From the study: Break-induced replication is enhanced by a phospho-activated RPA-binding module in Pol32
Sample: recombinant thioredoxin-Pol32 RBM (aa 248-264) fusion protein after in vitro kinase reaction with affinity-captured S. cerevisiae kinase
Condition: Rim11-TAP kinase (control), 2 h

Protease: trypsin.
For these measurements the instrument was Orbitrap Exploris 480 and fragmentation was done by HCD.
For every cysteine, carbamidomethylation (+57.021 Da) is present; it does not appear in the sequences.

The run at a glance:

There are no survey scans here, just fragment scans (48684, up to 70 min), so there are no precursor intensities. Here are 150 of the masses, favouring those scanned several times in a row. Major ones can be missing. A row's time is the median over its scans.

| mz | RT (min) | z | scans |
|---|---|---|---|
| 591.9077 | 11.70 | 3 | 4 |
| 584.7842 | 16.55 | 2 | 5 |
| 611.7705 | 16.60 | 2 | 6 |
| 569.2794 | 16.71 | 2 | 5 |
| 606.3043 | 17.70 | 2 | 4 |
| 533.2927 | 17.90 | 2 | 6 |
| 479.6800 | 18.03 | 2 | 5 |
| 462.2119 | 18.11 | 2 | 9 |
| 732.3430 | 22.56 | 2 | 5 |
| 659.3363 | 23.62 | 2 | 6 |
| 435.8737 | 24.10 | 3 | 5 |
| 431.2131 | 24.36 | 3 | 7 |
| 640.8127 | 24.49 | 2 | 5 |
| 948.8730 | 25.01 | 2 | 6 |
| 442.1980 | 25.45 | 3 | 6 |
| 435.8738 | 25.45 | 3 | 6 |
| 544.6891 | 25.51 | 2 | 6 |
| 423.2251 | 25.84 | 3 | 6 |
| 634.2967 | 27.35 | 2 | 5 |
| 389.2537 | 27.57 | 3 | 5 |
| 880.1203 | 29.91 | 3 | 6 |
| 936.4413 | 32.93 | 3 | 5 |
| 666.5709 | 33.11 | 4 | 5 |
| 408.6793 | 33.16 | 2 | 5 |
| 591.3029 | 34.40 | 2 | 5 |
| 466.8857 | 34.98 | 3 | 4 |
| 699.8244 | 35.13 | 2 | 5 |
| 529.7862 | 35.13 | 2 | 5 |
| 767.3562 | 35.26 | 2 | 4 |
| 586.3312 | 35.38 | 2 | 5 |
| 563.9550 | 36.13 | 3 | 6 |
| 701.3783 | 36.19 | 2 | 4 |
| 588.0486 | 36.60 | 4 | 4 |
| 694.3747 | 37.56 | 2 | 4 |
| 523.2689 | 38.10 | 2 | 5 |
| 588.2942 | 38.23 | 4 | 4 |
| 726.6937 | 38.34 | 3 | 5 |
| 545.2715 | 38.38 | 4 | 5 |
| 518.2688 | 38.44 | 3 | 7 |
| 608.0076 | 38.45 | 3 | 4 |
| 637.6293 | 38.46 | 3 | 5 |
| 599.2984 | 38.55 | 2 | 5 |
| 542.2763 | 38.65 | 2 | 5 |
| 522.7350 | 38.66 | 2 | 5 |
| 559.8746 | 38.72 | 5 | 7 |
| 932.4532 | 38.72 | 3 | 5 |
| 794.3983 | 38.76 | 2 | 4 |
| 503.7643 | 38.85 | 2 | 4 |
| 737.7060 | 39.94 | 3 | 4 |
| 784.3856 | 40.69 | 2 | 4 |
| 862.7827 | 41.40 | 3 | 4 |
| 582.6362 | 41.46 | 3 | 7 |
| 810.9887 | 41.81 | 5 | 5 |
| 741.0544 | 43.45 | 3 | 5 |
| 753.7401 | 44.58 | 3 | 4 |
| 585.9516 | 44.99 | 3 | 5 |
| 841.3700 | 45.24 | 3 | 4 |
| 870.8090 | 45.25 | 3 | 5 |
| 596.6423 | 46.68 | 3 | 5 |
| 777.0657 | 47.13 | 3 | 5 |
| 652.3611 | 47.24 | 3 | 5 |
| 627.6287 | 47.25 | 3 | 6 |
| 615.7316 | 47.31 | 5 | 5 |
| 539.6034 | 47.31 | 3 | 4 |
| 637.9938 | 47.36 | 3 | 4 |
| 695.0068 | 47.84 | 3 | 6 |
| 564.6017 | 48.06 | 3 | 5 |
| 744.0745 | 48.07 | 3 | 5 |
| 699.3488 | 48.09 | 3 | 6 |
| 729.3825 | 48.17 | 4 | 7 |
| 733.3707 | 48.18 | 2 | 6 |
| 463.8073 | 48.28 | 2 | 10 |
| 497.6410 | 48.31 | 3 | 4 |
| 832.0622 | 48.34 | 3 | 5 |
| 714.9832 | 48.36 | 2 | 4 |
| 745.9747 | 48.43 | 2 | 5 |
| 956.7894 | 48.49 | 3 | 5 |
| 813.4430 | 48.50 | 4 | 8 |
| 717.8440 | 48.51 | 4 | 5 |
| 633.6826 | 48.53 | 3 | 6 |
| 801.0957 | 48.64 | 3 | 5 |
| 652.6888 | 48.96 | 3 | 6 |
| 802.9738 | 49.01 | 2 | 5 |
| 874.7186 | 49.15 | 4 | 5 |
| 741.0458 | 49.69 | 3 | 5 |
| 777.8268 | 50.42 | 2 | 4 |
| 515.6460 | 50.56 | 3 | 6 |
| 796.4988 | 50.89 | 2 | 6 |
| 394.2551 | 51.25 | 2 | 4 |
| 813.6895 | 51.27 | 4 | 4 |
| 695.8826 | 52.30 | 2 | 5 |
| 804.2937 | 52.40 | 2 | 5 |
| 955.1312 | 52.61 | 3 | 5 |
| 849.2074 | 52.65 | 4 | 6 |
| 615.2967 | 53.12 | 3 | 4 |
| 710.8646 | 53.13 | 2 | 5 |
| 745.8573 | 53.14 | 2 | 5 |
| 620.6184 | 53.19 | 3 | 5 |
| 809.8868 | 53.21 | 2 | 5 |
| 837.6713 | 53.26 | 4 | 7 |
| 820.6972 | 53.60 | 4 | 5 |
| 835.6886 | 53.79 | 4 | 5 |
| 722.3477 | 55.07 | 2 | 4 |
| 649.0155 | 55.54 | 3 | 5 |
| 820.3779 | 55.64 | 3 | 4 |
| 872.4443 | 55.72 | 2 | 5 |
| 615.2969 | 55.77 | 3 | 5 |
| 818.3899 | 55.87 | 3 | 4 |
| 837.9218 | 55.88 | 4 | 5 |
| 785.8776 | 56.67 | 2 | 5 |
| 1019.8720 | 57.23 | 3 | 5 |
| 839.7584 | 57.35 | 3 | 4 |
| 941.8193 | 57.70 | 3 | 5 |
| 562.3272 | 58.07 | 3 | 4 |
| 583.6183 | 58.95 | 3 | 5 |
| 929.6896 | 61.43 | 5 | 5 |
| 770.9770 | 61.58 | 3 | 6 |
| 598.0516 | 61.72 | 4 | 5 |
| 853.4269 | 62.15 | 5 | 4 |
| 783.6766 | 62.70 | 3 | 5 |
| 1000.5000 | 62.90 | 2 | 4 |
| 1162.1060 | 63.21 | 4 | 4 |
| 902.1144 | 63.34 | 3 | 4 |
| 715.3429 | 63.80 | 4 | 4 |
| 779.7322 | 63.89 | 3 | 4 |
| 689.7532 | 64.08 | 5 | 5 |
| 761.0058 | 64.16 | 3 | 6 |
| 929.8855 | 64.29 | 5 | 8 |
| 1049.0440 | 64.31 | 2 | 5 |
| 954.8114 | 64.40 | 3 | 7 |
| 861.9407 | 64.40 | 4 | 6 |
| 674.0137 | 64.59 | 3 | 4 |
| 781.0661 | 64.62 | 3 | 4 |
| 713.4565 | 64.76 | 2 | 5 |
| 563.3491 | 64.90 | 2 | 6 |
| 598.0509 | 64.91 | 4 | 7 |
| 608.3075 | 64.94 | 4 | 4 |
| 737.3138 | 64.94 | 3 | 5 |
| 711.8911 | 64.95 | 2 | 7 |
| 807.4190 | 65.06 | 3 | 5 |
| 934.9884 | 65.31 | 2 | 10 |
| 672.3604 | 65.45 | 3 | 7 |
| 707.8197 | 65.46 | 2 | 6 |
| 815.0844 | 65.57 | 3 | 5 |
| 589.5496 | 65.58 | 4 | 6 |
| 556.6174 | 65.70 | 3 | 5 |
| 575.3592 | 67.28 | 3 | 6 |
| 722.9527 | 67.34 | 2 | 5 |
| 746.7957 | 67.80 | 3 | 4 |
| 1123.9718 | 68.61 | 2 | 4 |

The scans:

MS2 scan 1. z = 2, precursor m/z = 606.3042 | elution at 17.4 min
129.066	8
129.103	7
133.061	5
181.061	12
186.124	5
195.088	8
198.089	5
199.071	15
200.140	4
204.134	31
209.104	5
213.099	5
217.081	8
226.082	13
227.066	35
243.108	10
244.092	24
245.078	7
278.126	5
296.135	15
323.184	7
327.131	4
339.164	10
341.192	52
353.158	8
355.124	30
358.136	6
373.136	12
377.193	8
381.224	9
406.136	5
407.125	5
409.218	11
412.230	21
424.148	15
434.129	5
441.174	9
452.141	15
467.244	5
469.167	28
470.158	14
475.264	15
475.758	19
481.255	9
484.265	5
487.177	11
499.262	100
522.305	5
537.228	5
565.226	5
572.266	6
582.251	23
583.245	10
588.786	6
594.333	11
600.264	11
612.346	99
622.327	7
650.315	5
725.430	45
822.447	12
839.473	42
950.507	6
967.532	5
Interpreted peaks:
- y2+ +GK, 204.134
- y3+ +H, 341.192
- y4+ +A, 412.230
- y5+ +S, 499.262
- y6+ +I, 612.346
- y7+ +L, 725.430
- y8+ +N, 839.473
- y9+ +Q, 967.532
- y9++, 484.265
- b2+ +ED, 245.078
- b3+ +Q, 373.136
- b4+ +N, 487.177
- b5+ +L, 600.264
- y1-H2O+, 129.103
- y2-H2O+, 186.124
- y3-H2O+, 323.184
- y5-H2O+, 481.255
- y6-H2O+, 594.333
- y8-NH3+, 822.447
- y9-NH3+, 950.507
- y9-H2O++, 475.264
- y9-NH3++, 475.758
- b2-H2O+, 227.066
- b3-H2O+, 355.124
- b4-H2O+, 469.167
- b5-H2O+, 582.251
- a2+, 217.081
- a5+, 572.266
- internal HG, 195.088
- internal AH, 209.104
- internal QN, 243.108
- internal DQ, 244.092
- internal SAH-H2O, 278.126
- internal SAH, 296.135
- internal SAHG, 353.158
- internal DQN, 358.136
- internal ISAH, 409.218
Leading candidate: EDQNLISAHGK, 99%
Protein: cAMP-activated global transcriptional regulator CRP (crp, P0ACK0)

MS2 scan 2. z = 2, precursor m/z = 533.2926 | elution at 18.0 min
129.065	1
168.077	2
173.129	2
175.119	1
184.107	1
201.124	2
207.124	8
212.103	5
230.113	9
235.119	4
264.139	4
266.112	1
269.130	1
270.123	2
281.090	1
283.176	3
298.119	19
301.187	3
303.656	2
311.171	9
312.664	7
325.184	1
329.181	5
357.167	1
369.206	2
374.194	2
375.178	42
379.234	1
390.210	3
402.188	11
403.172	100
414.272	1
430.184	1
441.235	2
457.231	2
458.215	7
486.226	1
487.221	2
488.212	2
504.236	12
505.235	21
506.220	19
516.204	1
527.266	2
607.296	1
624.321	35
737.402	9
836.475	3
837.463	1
Interpreted peaks:
- y1+ +R, 175.119
- y4+ +GTG, 390.210
- y5+ +H, 527.266
- y5++, 264.139
- y6+ +P, 624.321
- y6++, 312.664
- y7+ +L, 737.402
- y7++, 369.206
- y8+ +V, 836.475
- b2+ +GA, 129.065
- b3+ +T, 230.113
- b4+ +V, 329.181
- y6-NH3+, 607.296
- y6-H2O++, 303.656
- b3-H2O+, 212.103
- b4-H2O+, 311.171
- a4+, 301.187
Leading candidate: GATVLPHGTGR, 99%
Protein: Large ribosomal subunit protein uL1 (rplA, P0A7L2)

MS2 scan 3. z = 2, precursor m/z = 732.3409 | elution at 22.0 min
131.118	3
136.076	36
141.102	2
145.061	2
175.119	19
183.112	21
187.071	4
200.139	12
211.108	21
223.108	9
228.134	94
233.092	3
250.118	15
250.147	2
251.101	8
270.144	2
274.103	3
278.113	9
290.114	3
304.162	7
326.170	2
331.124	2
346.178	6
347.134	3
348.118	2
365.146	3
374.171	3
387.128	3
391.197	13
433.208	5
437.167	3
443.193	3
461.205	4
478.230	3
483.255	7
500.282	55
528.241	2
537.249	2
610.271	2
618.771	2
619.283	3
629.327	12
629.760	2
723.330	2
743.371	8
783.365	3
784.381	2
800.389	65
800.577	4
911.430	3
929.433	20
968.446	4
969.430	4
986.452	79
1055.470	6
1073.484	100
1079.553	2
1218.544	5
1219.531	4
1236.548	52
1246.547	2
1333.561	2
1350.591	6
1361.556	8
Interpreted peaks:
- y1+ +R, 175.119
- y2+ +E, 304.162
- y4+ +PV, 500.282
- y5+ +E, 629.327
- y6+ +N, 743.371
- y7+ +G, 800.389
- y8+ +E, 929.433
- y9+ +G, 986.452
- y10+ +S, 1073.484
- y10++, 537.249
- y11+ +Y, 1236.548
- y11++, 618.771
- y12+ +N, 1350.591
- b2+ +LN, 228.134
- b3+ +Y, 391.197
- b4+ +S, 478.230
- y4-NH3+, 483.255
- y7-NH3+, 783.365
- y9-H2O+, 968.446
- y9-NH3+, 969.430
- y10-H2O+, 1055.470
- y10-H2O++, 528.241
- y11-H2O+, 1218.544
- y11-NH3+, 1219.531
- y11-NH3++, 610.271
- y12-NH3+, 1333.561
- b2-NH3+, 211.108
- b3-NH3+, 374.171
- b4-NH3+, 461.205
- a2+, 200.139
- parent-H2O++, 723.330
- internal SG, 145.061
- internal GE, 187.071
- internal YS-CO, 223.108
- internal YS-H2O, 233.092
- internal NY-CO, 250.118
- internal YS, 251.101
- internal SGE, 274.103
- internal NY, 278.113
- internal EPV, 326.170
- internal SGEG, 331.124
- internal NYS-H2O, 347.134
- internal NYS, 365.146
- internal YSGE, 437.167
- Imm-Y, 136.076
Leading candidate: LNYSGEGNEPVER, 99%
Protein: Bifunctional uridylyltransferase/uridylyl-removing enzyme (glnD, P27249)

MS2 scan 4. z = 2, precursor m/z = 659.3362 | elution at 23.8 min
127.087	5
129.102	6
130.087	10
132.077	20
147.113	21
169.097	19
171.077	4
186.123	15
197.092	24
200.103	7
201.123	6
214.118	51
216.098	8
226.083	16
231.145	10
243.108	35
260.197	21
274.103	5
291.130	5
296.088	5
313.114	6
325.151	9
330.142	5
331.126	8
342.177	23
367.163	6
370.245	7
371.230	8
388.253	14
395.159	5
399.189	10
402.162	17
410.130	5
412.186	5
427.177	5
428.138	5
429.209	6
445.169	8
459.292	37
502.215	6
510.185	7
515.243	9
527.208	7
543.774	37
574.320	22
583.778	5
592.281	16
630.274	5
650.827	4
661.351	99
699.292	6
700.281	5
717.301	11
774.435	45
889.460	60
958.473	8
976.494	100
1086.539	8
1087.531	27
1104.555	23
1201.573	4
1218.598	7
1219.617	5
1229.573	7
Interpreted peaks:
- y1+ +K, 147.113
- y2+ +I, 260.197
- y3+ +Q, 388.253
- y4+ +A, 459.292
- y5+ +D, 574.320
- y6+ +S, 661.351
- y7+ +I, 774.435
- y8+ +D, 889.460
- y9+ +S, 976.494
- y10+ +Q, 1104.555
- y11+ +N, 1218.598
- b2+ +VN, 214.118
- b3+ +Q, 342.177
- b4+ +S, 429.209
- y1-H2O+, 129.102
- y1-NH3+, 130.087
- y3-H2O+, 370.245
- y3-NH3+, 371.230
- y10-H2O+, 1086.539
- y10-NH3+, 1087.531
- y10-H2O++, 543.774
- y11-NH3+, 1201.573
- b2-NH3+, 197.092
- b3-NH3+, 325.151
- b4-NH3+, 412.186
- b5-NH3+, 527.208
- a2+, 186.123
- parent-NH3++, 650.827
- internal AQ, 200.103
- internal IS, 201.123
- internal QS, 216.098
- internal NQ, 243.108
- internal SDA, 274.103
- internal QSD-H2O, 313.114
- internal NQS, 330.142
- internal QSD, 331.126
- internal SDAQ, 402.162
- internal NQSD, 445.169
Leading candidate: VNQSDISDAQIK, 99%
Protein: Transcriptional regulator YqjI (yqjI, P64588)

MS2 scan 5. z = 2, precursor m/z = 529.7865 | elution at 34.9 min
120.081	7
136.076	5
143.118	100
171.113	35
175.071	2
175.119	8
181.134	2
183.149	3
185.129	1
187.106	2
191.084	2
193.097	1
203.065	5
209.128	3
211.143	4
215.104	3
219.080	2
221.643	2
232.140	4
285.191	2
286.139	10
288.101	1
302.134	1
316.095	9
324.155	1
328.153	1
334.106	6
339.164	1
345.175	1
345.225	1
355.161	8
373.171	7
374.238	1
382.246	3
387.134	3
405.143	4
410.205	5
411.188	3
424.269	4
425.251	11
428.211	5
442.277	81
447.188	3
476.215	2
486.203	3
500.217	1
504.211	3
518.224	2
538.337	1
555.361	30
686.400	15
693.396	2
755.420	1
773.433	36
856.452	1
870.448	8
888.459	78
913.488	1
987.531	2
Interpreted peaks:
- y1+ +R, 175.119
- y2+ +G, 232.140
- y3+ +I, 345.225
- y4+ +P, 442.277
- y5+ +I, 555.361
- y6+ +M, 686.400
- y7+ +S, 773.433
- y8+ +D, 888.459
- y9+ +V, 987.531
- b2+ +AV, 171.113
- b3+ +D, 286.139
- b4+ +S, 373.171
- b5+ +M, 504.211
- y4-H2O+, 424.269
- y4-NH3+, 425.251
- y5-NH3+, 538.337
- y7-H2O+, 755.420
- y8-H2O+, 870.448
- b4-H2O+, 355.161
- b5-H2O+, 486.203
- a2+, 143.118
- a4+, 345.175
- a5+, 476.215
- internal DS-CO, 175.071
- internal IP-CO, 183.149
- internal VD-CO, 187.106
- internal SM-CO, 191.084
- internal DS, 203.065
- internal IP, 211.143
- internal VD, 215.104
- internal SM, 219.080
- internal VDS, 302.134
- internal DSM-H2O, 316.095
- internal DSM, 334.106
- internal DSMI, 447.188
Leading candidate: AVDSMIPIGR, 99%
Protein: ATP synthase subunit alpha (atpA, P0ABB2)

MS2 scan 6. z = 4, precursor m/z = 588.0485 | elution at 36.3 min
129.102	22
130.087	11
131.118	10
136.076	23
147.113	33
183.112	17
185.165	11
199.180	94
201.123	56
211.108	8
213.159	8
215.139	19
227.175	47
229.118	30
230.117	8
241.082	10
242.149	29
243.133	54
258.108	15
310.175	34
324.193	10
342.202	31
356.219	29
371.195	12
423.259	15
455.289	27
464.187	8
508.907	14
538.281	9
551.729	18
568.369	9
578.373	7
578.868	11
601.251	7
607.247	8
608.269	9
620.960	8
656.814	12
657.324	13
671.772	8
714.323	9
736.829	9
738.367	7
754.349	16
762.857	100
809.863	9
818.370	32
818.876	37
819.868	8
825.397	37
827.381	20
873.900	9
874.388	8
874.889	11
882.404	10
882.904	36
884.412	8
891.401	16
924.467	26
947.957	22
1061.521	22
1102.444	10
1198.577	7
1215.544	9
Interpreted peaks:
- y1+ +K, 147.113
- y2+ +Y, 310.175
- y3+ +L, 423.259
- y4+ +D, 538.281
- y6+ +AE, 738.367
- y7+ +S, 825.397
- y8+ +V, 924.467
- y9+ +H, 1061.521
- y10+ +H, 1198.577
- y11++ +N, 656.814
- y12++ +D, 714.323
- y13++ +P, 762.857
- y13+++, 508.907
- y14++ +E, 827.381
- y15++ +Q, 891.401
- y16++ +L, 947.957
- b2+ +IL, 227.175
- b3+ +E, 356.219
- b4+ +V, 455.289
- b5+ +L, 568.369
- y1-H2O+, 129.102
- y1-NH3+, 130.087
- y13-NH3++, 754.349
- y14-H2O++, 818.370
- y14-NH3++, 818.876
- y15-H2O++, 882.404
- y15-NH3++, 882.904
- a2+, 199.180
- internal VL-CO, 185.165
- internal EV-CO, 201.123
- internal EV-H2O, 211.108
- internal VL, 213.159
- internal LE-CO, 215.139
- internal EV, 229.118
- internal LQ, 242.149
- internal LE, 243.133
- internal QE, 258.108
- internal LEV-H2O, 324.193
- internal LEV, 342.202
- internal LQE, 371.195
- internal PDNH, 464.187
- internal PDNHH, 601.251
- Imm-Y, 136.076
Leading candidate: ILEVLQEPDNHHVSAEDLYK, 99%
Protein: Ferric uptake regulation protein (fur, P0A9B1)

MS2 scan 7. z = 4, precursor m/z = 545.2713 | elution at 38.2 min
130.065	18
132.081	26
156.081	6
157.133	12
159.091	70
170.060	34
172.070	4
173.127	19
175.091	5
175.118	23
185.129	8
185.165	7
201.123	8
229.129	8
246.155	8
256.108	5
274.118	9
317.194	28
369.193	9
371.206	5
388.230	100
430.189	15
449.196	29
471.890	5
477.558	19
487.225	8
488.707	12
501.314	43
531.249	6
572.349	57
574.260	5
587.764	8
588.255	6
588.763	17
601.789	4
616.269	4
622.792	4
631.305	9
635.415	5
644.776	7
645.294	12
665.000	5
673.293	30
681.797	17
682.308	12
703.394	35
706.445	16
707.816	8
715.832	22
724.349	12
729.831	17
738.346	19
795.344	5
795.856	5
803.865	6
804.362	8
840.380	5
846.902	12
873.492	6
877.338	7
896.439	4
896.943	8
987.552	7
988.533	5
Interpreted peaks:
- y1+ +R, 175.118
- y2+ +A, 246.155
- y3+ +A, 317.194
- y4+ +A, 388.230
- y5+ +I, 501.314
- y6+ +A, 572.349
- y7+ +M, 703.394
- y9+ +GL, 873.492
- y10+ +N, 987.552
- y16++, 846.902
- y17++ +V, 896.439
- b2+ +WS, 274.118
- b12++, 681.797
- b13++ +L, 738.346
- b14++ +M, 803.865
- y2-NH3+, 229.129
- y4-NH3+, 371.206
- b2-H2O+, 256.108
- b3-H2O+, 369.193
- b10-NH3++, 587.764
- b11-NH3++, 644.776
- b12-NH3++, 673.293
- b13-NH3++, 729.831
- b14-NH3++, 795.344
- internal AI-CO, 157.133
- internal NG, 172.070
- internal SL-CO, 173.127
- internal AI, 185.129
- internal SL, 201.123
- Imm-W, 159.091
- b14++ iso1, 804.362
- y17++ iso1, 896.943
Leading candidate: WSLVGEHNMHNGLMAIAAAR, 99%
Protein: UDP-N-acetylmuramate--L-alanyl-gamma-D-glutamyl-meso-2,6-diaminoheptandioate ligase (mpl, P37773)

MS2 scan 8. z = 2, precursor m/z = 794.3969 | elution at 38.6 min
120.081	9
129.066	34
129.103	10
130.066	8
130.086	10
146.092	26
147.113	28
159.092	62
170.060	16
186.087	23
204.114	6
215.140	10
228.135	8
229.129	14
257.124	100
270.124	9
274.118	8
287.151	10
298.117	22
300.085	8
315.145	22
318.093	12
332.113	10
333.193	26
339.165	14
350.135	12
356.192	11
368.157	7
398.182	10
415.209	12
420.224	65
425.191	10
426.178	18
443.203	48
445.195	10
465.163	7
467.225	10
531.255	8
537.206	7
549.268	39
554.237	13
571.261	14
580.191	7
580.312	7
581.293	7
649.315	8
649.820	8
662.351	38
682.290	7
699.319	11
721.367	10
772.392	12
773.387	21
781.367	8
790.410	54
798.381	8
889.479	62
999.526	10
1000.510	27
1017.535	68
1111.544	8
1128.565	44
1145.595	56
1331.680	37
Interpreted peaks:
- y1+ +K, 147.113
- y2+ +W, 333.193
- y3+ +S, 420.224
- y4+ +E, 549.268
- y5+ +L, 662.351
- y6+ +Q, 790.410
- y7+ +V, 889.479
- y8+ +Q, 1017.535
- y9+ +Q, 1145.595
- y10+ +W, 1331.680
- b2+ +AG, 129.066
- b3+ +Q, 257.124
- b4+ +W, 443.203
- b5+ +Q, 571.261
- b6+ +Q, 699.319
- y1-H2O+, 129.103
- y1-NH3+, 130.086
- y4-H2O+, 531.255
- y6-H2O+, 772.392
- y6-NH3+, 773.387
- y8-H2O+, 999.526
- y8-NH3+, 1000.510
- y9-NH3+, 1128.565
- y11-H2O++, 721.367
- b4-H2O+, 425.191
- b4-NH3+, 426.178
- b5-NH3+, 554.237
- b6-NH3+, 682.290
- b7-NH3+, 781.367
- a3+, 229.129
- a4+, 415.209
- internal GQ, 186.087
- internal QV, 228.135
- internal SW, 274.118
- internal QW-CO, 287.151
- internal QW, 315.145
- internal QQV, 356.192
- Imm-W, 159.092
Leading candidate: AGQWQQVQLESWK, 99%
Protein: Ribosome maturation factor RimM (rimM, P0A7X8)

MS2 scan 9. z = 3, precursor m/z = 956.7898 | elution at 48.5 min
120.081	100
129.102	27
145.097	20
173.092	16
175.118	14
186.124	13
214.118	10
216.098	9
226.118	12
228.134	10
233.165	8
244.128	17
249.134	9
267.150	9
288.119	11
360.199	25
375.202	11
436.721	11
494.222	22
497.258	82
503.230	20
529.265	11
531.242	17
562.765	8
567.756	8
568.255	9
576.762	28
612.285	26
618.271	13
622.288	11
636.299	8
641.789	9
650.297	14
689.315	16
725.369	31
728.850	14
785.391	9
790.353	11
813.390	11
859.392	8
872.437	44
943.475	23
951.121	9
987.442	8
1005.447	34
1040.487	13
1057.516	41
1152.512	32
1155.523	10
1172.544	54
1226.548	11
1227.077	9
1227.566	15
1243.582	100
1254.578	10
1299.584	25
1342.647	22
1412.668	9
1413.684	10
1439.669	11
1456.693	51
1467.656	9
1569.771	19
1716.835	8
Interpreted peaks:
- y1+ +R, 175.118
- y3+ +GQ, 360.199
- y4+ +H, 497.258
- y4++, 249.134
- y5+ +D, 612.285
- y6+ +L, 725.369
- y7+ +F, 872.437
- y7++, 436.721
- y8+ +A, 943.475
- y9+ +N, 1057.516
- y9++, 529.265
- y10+ +D, 1172.544
- y11+ +A, 1243.582
- y11++, 622.288
- y12+ +V, 1342.647
- y13+ +N, 1456.693
- y13++, 728.850
- y14+ +I, 1569.771
- y14++, 785.391
- y15+ +F, 1716.835
- y22++, 1227.077
- b2+ +TA, 173.092
- b3+ +D, 288.119
- b5+ +KD, 531.242
- b6+ +S, 618.271
- b7+ +A, 689.315
- b8+ +T, 790.353
- b10+ +SQ, 1005.447
- b10++, 503.230
- b11+ +F, 1152.512
- b11++, 576.762
- b12+ +F, 1299.584
- b12++, 650.297
- b13+ +I, 1412.668
- b15++ +NV, 813.390
- y9-NH3+, 1040.487
- y10-NH3+, 1155.523
- y11-NH3+, 1226.548
- y13-NH3+, 1439.669
- b10-H2O+, 987.442
- b10-H2O++, 494.222
- b11-H2O++, 567.756
- b12-NH3++, 641.789
- a2+, 145.097
- parent-NH3+++, 951.121
- internal NV-CO, 186.124
- internal NV, 214.118
- internal SQ, 216.098
- internal IN, 228.134
- internal DK, 244.128
- internal FIN, 375.202
- Imm-F, 120.081
- b11-H2O++ iso1, 568.255
Leading candidate: TADKDSATSQFFINVADNAFLDHGQR, 99%
Protein: Peptidyl-prolyl cis-trans isomerase A (ppiA, P0AFL5)

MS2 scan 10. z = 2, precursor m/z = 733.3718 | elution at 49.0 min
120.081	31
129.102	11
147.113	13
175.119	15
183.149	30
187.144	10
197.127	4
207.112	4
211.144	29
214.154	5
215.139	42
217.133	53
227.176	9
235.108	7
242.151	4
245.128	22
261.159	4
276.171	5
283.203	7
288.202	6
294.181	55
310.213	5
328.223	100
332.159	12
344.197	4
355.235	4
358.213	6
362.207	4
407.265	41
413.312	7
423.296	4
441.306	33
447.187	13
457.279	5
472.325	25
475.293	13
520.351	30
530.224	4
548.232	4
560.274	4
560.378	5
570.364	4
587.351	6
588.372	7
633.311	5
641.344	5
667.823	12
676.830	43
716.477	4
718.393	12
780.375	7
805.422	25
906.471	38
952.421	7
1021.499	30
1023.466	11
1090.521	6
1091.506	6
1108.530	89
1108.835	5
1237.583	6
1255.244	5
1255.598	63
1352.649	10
Interpreted peaks:
- y1+ +R, 175.119
- y2+ +I, 288.202
- y4+ +AI, 472.325
- y5+ +D, 587.351
- y6+ +M, 718.393
- y7+ +S, 805.422
- y8+ +T, 906.471
- y9+ +D, 1021.499
- y10+ +S, 1108.530
- y11+ +F, 1255.598
- y12+ +P, 1352.649
- y12++, 676.830
- b2+ +LP, 211.144
- b3+ +F, 358.213
- b5+ +SD, 560.274
- y10-H2O+, 1090.521
- y10-NH3+, 1091.506
- y11-H2O+, 1237.583
- y12-H2O++, 667.823
- a2+, 183.149
- internal FS-CO, 207.112
- internal PF-CO, 217.133
- internal II, 227.176
- internal FS, 235.108
- internal PF, 245.128
- internal PFS, 332.159
- internal PFSD, 447.187
- internal PFSDT, 548.232
- Imm-F, 120.081
Leading candidate: LPFSDTSMDAIIR, 99%
Protein: 23S rRNA (guanine(745)-N(1))-methyltransferase (rlmA, P36999)

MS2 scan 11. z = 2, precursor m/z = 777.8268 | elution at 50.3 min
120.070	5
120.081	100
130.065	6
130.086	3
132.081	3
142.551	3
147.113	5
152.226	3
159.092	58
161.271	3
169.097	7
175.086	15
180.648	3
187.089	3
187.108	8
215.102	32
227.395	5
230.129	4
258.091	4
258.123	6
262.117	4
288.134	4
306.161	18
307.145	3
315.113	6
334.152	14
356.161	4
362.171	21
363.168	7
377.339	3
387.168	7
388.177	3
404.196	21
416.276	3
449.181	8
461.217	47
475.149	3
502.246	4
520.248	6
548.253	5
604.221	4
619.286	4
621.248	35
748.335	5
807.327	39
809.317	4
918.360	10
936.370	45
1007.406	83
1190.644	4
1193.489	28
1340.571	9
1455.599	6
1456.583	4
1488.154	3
Interpreted peaks:
- y1+ +K, 147.113
- y2+ +C, 307.145
- y3+ +P, 404.196
- y4+ +G, 461.217
- y5+ +C, 621.248
- y6+ +W, 807.327
- y7+ +E, 936.370
- y8+ +A, 1007.406
- y9+ +W, 1193.489
- b2+ +VD, 215.102
- b3+ +F, 362.171
- b4+ +W, 548.253
- b5+ +A, 619.286
- b6+ +E, 748.335
- y1-NH3+, 130.086
- y3-NH3+, 387.168
- y5-NH3+, 604.221
- y7-H2O+, 918.360
- a2+, 187.108
- internal WA-CO, 230.129
- internal PC, 258.091
- internal WA, 258.123
- internal FW-CO, 306.161
- internal CGP, 315.113
- internal FW, 334.152
- internal DFW, 449.181
- Imm-F, 120.081
- Imm-W, 159.092
Leading candidate: VDFWAEWCGPCK, 99%
Protein: Thioredoxin 1 (trxA, P0AA27)

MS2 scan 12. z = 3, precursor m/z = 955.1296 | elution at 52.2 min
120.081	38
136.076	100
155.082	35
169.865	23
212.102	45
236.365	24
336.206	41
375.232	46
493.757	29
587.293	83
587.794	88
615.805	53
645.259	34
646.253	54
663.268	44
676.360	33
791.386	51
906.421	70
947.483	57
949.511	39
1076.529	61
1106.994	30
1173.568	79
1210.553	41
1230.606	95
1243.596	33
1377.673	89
Interpreted peaks:
- y3+ +LSR, 375.232
- y6+ +SVD, 676.360
- y7+ +D, 791.386
- y8+ +D, 906.421
- y10+ +GI, 1076.529
- y11+ +P, 1173.568
- y11++, 587.293
- y12+ +G, 1230.606
- y12++, 615.805
- y13+ +F, 1377.673
- b3+ +VHV, 336.206
- b12+, 1210.553
- internal GP, 155.082
- internal GPG, 212.102
- Imm-F, 120.081
- Imm-Y, 136.076
- y11++ iso1, 587.794
Leading candidate: VHVSISNEGADTYLFGPGIDDSVDLSR, 90%
Protein: Inhibitor of g-type lysozyme (pliG, P76002)

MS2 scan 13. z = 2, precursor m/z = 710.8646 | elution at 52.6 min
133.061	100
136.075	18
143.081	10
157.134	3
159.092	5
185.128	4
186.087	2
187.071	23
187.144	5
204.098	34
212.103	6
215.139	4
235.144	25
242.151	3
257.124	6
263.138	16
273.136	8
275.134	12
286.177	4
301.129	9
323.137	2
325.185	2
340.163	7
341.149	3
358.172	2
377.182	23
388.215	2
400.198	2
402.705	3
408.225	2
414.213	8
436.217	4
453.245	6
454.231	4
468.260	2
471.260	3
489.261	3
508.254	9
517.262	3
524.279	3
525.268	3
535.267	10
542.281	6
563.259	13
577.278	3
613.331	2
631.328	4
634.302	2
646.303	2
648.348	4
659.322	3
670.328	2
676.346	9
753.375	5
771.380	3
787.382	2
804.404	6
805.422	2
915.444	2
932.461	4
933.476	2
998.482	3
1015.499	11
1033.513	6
Interpreted peaks:
- y1+ +N, 133.061
- y2+ +A, 204.098
- y3+ +A, 275.134
- y4+ +I, 388.215
- y5+ +T, 489.261
- b2+ +YV, 263.138
- b3+ +N, 377.182
- b4+ +W, 563.259
- b5+ +I, 676.346
- b6+ +Q, 804.404
- b7+ +Q, 932.461
- b8+ +T, 1033.513
- y2-H2O+, 186.087
- y2-NH3+, 187.071
- y3-H2O+, 257.124
- y5-H2O+, 471.260
- b5-NH3+, 659.322
- b6-NH3+, 787.382
- b7-NH3+, 915.444
- b8-H2O+, 1015.499
- a2+, 235.144
- a4+, 535.267
- a5+, 648.348
- internal AA, 143.081
- internal IA-CO, 157.134
- internal IA, 185.128
- internal TI-CO, 187.144
- internal TI, 215.139
- internal IQ, 242.151
- internal NW-CO, 273.136
- internal TIA, 286.177
- internal NW, 301.129
- internal QQT-H2O, 340.163
- internal QQT, 358.172
- internal VNW, 400.198
- internal NWI, 414.213
- Imm-Y, 136.075
- Imm-W, 159.092
Leading candidate: YVNWIQQTIAAN, 99%
Protein: Trypsin (P00761, Sus scrofa), a common contaminant

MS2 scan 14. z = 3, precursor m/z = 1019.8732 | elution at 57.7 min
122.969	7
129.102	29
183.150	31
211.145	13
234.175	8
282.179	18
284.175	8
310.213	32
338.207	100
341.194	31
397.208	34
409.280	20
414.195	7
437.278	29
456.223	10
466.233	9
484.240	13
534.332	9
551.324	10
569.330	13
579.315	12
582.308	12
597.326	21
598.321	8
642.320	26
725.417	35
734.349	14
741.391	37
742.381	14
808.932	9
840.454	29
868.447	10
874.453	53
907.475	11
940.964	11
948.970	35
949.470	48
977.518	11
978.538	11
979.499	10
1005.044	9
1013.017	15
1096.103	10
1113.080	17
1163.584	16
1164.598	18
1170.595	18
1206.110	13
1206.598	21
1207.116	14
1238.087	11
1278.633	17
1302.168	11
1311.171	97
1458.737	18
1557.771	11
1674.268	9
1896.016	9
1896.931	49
Interpreted peaks:
- y2+ +HK, 284.175
- y3+ +G, 341.194
- y4+ +D, 456.223
- y6+ +SV, 642.320
- y7+ +V, 741.391
- y8+ +V, 840.454
- y9+ +H, 977.518
- y10+ +W, 1163.584
- y10++, 582.308
- y11+ +D, 1278.633
- y17+, 1896.931
- y17++, 948.970
- y18++ +K, 1013.017
- y20++ +SL, 1113.080
- y21++ +D, 1170.595
- y22++ +A, 1206.110
- y24++ +PL, 1311.171
- y25+++ +V, 907.475
- b3+ +[Gln->pyro-Glu]-QLI, 338.207
- b4+ +V, 437.278
- b5+ +P, 534.332
- y1-H2O+, 129.102
- y24-H2O++, 1302.168
- a3+, 310.213
- a4+, 409.280
- internal PL-CO, 183.150
- internal PL, 211.145
- internal PLAD, 397.208
- internal PLADS, 484.240
- internal PLADSL, 597.326
- y17++ iso1, 949.470
Leading candidate: [Gln->pyro-Glu]-QLIVPLADSLKPGTYTVDWHVVSVDGHK, 99%
Protein: Protein YobA (yobA, P0AA57)

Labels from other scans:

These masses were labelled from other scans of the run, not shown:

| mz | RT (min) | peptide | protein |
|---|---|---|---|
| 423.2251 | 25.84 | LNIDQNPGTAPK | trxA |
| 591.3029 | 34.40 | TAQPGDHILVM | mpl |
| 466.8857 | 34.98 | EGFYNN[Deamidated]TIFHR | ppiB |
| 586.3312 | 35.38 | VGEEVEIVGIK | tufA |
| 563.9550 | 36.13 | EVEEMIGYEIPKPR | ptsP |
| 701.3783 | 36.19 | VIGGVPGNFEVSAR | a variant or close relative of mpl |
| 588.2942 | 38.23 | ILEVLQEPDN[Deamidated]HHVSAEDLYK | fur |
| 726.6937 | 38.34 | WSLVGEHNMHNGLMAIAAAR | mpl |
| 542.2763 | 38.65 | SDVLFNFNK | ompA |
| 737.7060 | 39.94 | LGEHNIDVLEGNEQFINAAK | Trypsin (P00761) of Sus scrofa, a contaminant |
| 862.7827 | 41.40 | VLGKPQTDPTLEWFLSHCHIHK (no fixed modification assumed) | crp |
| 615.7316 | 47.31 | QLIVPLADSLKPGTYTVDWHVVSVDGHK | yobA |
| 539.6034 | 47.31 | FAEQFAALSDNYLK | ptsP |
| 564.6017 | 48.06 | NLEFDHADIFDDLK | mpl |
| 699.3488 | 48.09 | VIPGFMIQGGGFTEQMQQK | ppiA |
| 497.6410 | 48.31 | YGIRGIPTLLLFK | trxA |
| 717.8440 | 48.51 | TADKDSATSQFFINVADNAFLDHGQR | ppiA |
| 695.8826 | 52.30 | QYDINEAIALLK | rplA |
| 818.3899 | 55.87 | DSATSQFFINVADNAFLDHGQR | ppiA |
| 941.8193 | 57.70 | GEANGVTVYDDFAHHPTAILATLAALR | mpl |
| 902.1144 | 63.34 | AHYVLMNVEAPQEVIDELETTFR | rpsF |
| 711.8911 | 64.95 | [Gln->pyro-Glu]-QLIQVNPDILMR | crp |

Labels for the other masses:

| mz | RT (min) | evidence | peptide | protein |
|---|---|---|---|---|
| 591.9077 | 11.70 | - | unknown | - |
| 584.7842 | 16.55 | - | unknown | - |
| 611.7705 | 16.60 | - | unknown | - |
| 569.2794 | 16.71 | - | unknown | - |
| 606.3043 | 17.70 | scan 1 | EDQNLISAHGK | crp |
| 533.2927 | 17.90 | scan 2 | GATVLPHGTGR | rplA |
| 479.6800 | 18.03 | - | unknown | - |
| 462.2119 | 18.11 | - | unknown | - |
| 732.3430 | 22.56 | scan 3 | LNYSGEGNEPVER | glnD |
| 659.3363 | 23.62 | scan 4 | VNQSDISDAQIK | yqjI |
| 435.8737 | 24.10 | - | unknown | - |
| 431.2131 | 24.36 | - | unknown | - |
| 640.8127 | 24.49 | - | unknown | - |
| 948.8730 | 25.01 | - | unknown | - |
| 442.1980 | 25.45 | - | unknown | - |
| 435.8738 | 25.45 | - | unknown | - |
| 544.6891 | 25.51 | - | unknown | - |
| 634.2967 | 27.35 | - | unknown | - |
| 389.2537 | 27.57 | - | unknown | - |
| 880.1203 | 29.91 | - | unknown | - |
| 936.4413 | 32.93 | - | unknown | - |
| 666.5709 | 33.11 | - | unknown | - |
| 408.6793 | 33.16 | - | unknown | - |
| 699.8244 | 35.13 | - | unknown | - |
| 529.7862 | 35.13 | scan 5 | AVDSMIPIGR | atpA |
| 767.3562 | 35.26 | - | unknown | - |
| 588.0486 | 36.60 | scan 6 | ILEVLQEPDNHHVSAEDLYK | fur |
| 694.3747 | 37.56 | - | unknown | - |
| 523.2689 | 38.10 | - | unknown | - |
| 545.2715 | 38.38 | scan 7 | WSLVGEHNMHNGLMAIAAAR | mpl |
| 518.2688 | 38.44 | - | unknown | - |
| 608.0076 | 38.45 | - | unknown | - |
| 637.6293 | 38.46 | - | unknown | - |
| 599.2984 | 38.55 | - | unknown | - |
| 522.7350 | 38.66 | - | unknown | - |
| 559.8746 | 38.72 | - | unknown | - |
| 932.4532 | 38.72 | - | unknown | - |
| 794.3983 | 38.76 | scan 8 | AGQWQQVQLESWK | rimM |
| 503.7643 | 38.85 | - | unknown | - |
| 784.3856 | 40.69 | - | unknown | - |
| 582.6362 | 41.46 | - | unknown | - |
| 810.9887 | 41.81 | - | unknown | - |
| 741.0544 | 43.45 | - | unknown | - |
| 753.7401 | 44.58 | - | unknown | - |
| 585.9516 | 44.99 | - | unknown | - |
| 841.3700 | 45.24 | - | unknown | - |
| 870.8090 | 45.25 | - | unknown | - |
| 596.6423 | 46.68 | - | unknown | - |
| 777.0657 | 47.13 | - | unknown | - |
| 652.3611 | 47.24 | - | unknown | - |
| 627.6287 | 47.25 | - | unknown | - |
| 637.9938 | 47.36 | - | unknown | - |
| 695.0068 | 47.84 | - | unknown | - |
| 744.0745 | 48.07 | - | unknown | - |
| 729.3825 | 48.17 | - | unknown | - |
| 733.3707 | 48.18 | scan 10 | LPFSDTSMDAIIR | rlmA |
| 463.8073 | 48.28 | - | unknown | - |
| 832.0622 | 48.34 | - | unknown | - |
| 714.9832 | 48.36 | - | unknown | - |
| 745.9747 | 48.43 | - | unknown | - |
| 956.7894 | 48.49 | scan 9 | TADKDSATSQFFINVADNAFLDHGQR | ppiA |
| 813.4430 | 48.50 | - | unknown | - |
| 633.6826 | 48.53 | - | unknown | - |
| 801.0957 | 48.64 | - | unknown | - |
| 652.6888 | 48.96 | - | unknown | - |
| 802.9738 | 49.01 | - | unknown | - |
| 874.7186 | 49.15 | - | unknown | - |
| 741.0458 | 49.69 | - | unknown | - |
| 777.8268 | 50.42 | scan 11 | VDFWAEWCGPCK | trxA |
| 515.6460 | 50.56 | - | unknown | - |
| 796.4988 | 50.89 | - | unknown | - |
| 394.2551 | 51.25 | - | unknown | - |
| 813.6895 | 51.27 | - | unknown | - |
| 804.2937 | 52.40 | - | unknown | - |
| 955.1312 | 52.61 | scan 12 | VHVSISNEGADTYLFGPGIDDSVDLSR | pliG |
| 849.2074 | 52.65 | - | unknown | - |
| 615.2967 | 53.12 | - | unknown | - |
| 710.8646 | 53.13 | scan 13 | YVNWIQQTIAAN | Trypsin (P00761) of Sus scrofa, a contaminant |
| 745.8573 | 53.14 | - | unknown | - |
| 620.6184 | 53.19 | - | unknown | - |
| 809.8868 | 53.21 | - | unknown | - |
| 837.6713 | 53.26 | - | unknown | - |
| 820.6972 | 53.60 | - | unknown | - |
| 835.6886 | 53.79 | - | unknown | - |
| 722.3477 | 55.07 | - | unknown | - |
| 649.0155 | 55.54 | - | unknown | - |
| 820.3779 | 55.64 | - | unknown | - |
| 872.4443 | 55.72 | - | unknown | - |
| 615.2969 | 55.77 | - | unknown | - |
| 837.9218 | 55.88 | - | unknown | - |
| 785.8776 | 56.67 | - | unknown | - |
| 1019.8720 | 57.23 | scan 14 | [Gln->pyro-Glu]-QLIVPLADSLKPGTYTVDWHVVSVDGHK | yobA |
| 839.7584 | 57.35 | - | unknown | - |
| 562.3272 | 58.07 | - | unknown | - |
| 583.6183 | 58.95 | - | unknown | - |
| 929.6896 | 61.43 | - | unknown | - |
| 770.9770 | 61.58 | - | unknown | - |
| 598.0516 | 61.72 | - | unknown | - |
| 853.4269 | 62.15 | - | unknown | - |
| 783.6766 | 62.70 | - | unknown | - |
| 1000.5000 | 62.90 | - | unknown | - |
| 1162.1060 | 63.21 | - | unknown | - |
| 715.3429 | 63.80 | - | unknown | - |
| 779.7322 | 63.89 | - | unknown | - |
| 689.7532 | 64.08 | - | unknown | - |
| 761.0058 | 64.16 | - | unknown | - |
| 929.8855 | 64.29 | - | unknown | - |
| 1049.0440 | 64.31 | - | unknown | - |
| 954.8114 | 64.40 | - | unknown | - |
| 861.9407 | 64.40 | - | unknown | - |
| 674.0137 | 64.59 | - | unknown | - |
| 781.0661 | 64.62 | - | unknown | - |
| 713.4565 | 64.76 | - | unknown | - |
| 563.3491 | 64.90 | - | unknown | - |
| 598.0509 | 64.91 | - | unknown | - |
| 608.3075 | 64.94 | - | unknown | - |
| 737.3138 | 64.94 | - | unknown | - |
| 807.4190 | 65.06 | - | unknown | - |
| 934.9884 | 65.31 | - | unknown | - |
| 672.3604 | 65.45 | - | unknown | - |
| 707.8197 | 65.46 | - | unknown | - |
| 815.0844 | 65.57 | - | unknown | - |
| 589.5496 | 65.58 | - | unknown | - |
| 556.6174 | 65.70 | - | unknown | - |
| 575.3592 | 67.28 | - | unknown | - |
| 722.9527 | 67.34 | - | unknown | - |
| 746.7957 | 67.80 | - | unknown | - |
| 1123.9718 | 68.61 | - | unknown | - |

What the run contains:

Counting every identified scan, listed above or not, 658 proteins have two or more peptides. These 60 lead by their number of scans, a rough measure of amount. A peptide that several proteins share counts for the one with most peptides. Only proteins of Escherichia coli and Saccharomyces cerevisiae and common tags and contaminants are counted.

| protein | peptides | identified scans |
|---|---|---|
| Thioredoxin 1 (trxA, P0AA27) | 58 | 909 |
| cAMP-activated global transcriptional regulator CRP (crp, P0ACK0) | 66 | 305 |
| UDP-N-acetylmuramate--L-alanyl-gamma-D-glutamyl-meso-2,6-diaminoheptandioate ligase (mpl, P37773) | 59 | 183 |
| FKBP-type peptidyl-prolyl cis-trans isomerase SlyD (slyD, P0A9L1) | 20 | 141 |
| Phosphoenolpyruvate-dependent phosphotransferase system (ptsP, P37177) | 75 | 138 |
| Bifunctional uridylyltransferase/uridylyl-removing enzyme (glnD, P27249) | 66 | 131 |
| Trypsin (P00761, Sus scrofa), a common contaminant | 31 | 90 |
| Peptidyl-prolyl cis-trans isomerase A (ppiA, P0AFL5) | 32 | 85 |
| Chaperone protein DnaK (dnaK, P0A6Z0) | 49 | 81 |
| Aerobic glycerol-3-phosphate dehydrogenase (glpD, P13035) | 41 | 78 |
| Bifunctional polymyxin resistance protein ArnA (arnA, P77398) | 45 | 63 |
| Peptidyl-prolyl cis-trans isomerase B (ppiB, P23869) | 24 | 63 |
| Ferric uptake regulation protein (fur, P0A9B1) | 22 | 54 |
| 23S rRNA (guanine(745)-N(1))-methyltransferase (rlmA, P36999) | 28 | 48 |
| PTS system galactitol-specific EIIA component (gatA, P69814) | 22 | 48 |
| Pyruvate dehydrogenase E1 component (aceE, P0AFG9) | 35 | 44 |
| ATP synthase subunit alpha (atpA, P0ABB2) | 33 | 44 |
| Quinone-dependent D-lactate dehydrogenase (dld, P06149) | 28 | 44 |
| Polyribonucleotide nucleotidyltransferase (pnp, Q8X9M3) | 24 | 42 |
| UPF0047 protein YjbQ (yjbQ, P0AF49) | 20 | 40 |
| Transcription termination factor Rho (rho, P0AG32) | 28 | 39 |
| Dihydrolipoyllysine-residue acetyltransferase component of pyruvate dehydrogenase complex (aceF, P06959) | 27 | 36 |
| Ribosomal small subunit pseudouridine synthase A (rsuA, P0AA45) | 24 | 36 |
| Enolase 2 (ENO2, P00925, Saccharomyces cerevisiae) | 21 | 36 |
| Nickel-responsive regulator (nikR, P0A6Z8) | 16 | 34 |
| Bifunctional aldehyde-alcohol dehydrogenase AdhE (adhE, P0A9Q8) | 25 | 33 |
| Small ribosomal subunit protein bS1 (rpsA, P0AG69) | 24 | 33 |
| Elongation factor Tu (tufA, P0A6N3) | 22 | 33 |
| Tol-Pal system protein TolB (tolB, P0A857) | 19 | 31 |
| Large ribosomal subunit protein uL2 (rplB, P60424) | 20 | 30 |
| GTP cyclohydrolase 1 (folE, P0A6T7) | 19 | 29 |
| tRNA (guanine-N(7)-)-methyltransferase (trmB, P0A8I6) | 16 | 29 |
| Outer membrane protein A (ompA, P0A911) | 14 | 29 |
| ATP synthase subunit beta (atpD, P0ABB6) | 20 | 28 |
| Protein YobA (yobA, P0AA57) | 12 | 28 |
| Methionine synthase (metH, P13009) | 24 | 27 |
| Ribonuclease E (rne, P21513) | 22 | 27 |
| ATP-dependent RNA helicase RhlE (rhlE, P25888) | 19 | 27 |
| Chaperone protein ClpB (clpB, P63285) | 23 | 25 |
| Elongation factor G (fusA, P0A6N0) | 21 | 25 |
| ATP-dependent Clp protease ATP-binding subunit ClpA (clpA, P0ABI1) | 21 | 25 |
| 2-oxoglutarate dehydrogenase E1 component (sucA, P0AFG5) | 20 | 24 |
| Formate acetyltransferase 1 (pflB, P09373) | 19 | 24 |
| Glycerol kinase (glpK, P0A6F4) | 19 | 23 |
| Ferrienterobactin receptor (fepA, P05825) | 15 | 23 |
| DNA-directed RNA polymerase subunit beta (rpoB, P0A8V4) | 19 | 22 |
| Chaperonin GroEL (groEL, P0A6F7) | 15 | 22 |
| Small ribosomal subunit protein uS3 (rpsC, P0A7V5) | 15 | 22 |
| Small ribosomal subunit protein uS5 (rpsE, P0A7W3) | 16 | 21 |
| UPF0294 protein YafD (yafD, P0A8U4) | 15 | 21 |
| Transcriptional regulator YqjI (yqjI, P64588) | 10 | 21 |
| Translation initiation factor IF-2 (infB, P0A706) | 19 | 20 |
| Cytochrome bd-I ubiquinol oxidase subunit 1 (cydA, P0ABJ9) | 18 | 20 |
| Glyceraldehyde-3-phosphate dehydrogenase A (gapA, P0A9B4) | 17 | 20 |
| NADH-quinone oxidoreductase subunit C/D (nuoC, P33599) | 17 | 20 |
| PTS system mannose-specific EIIAB component (manX, P69799) | 16 | 20 |
| Protein RecA (recA, P0A7G8) | 14 | 20 |
| DNA-directed RNA polymerase subunit beta' (rpoC, P0A8T8) | 17 | 19 |
| Aconitate hydratase B (acnB, P36683) | 17 | 19 |
| Multidrug efflux pump subunit AcrA (acrA, P0AE07) | 16 | 19 |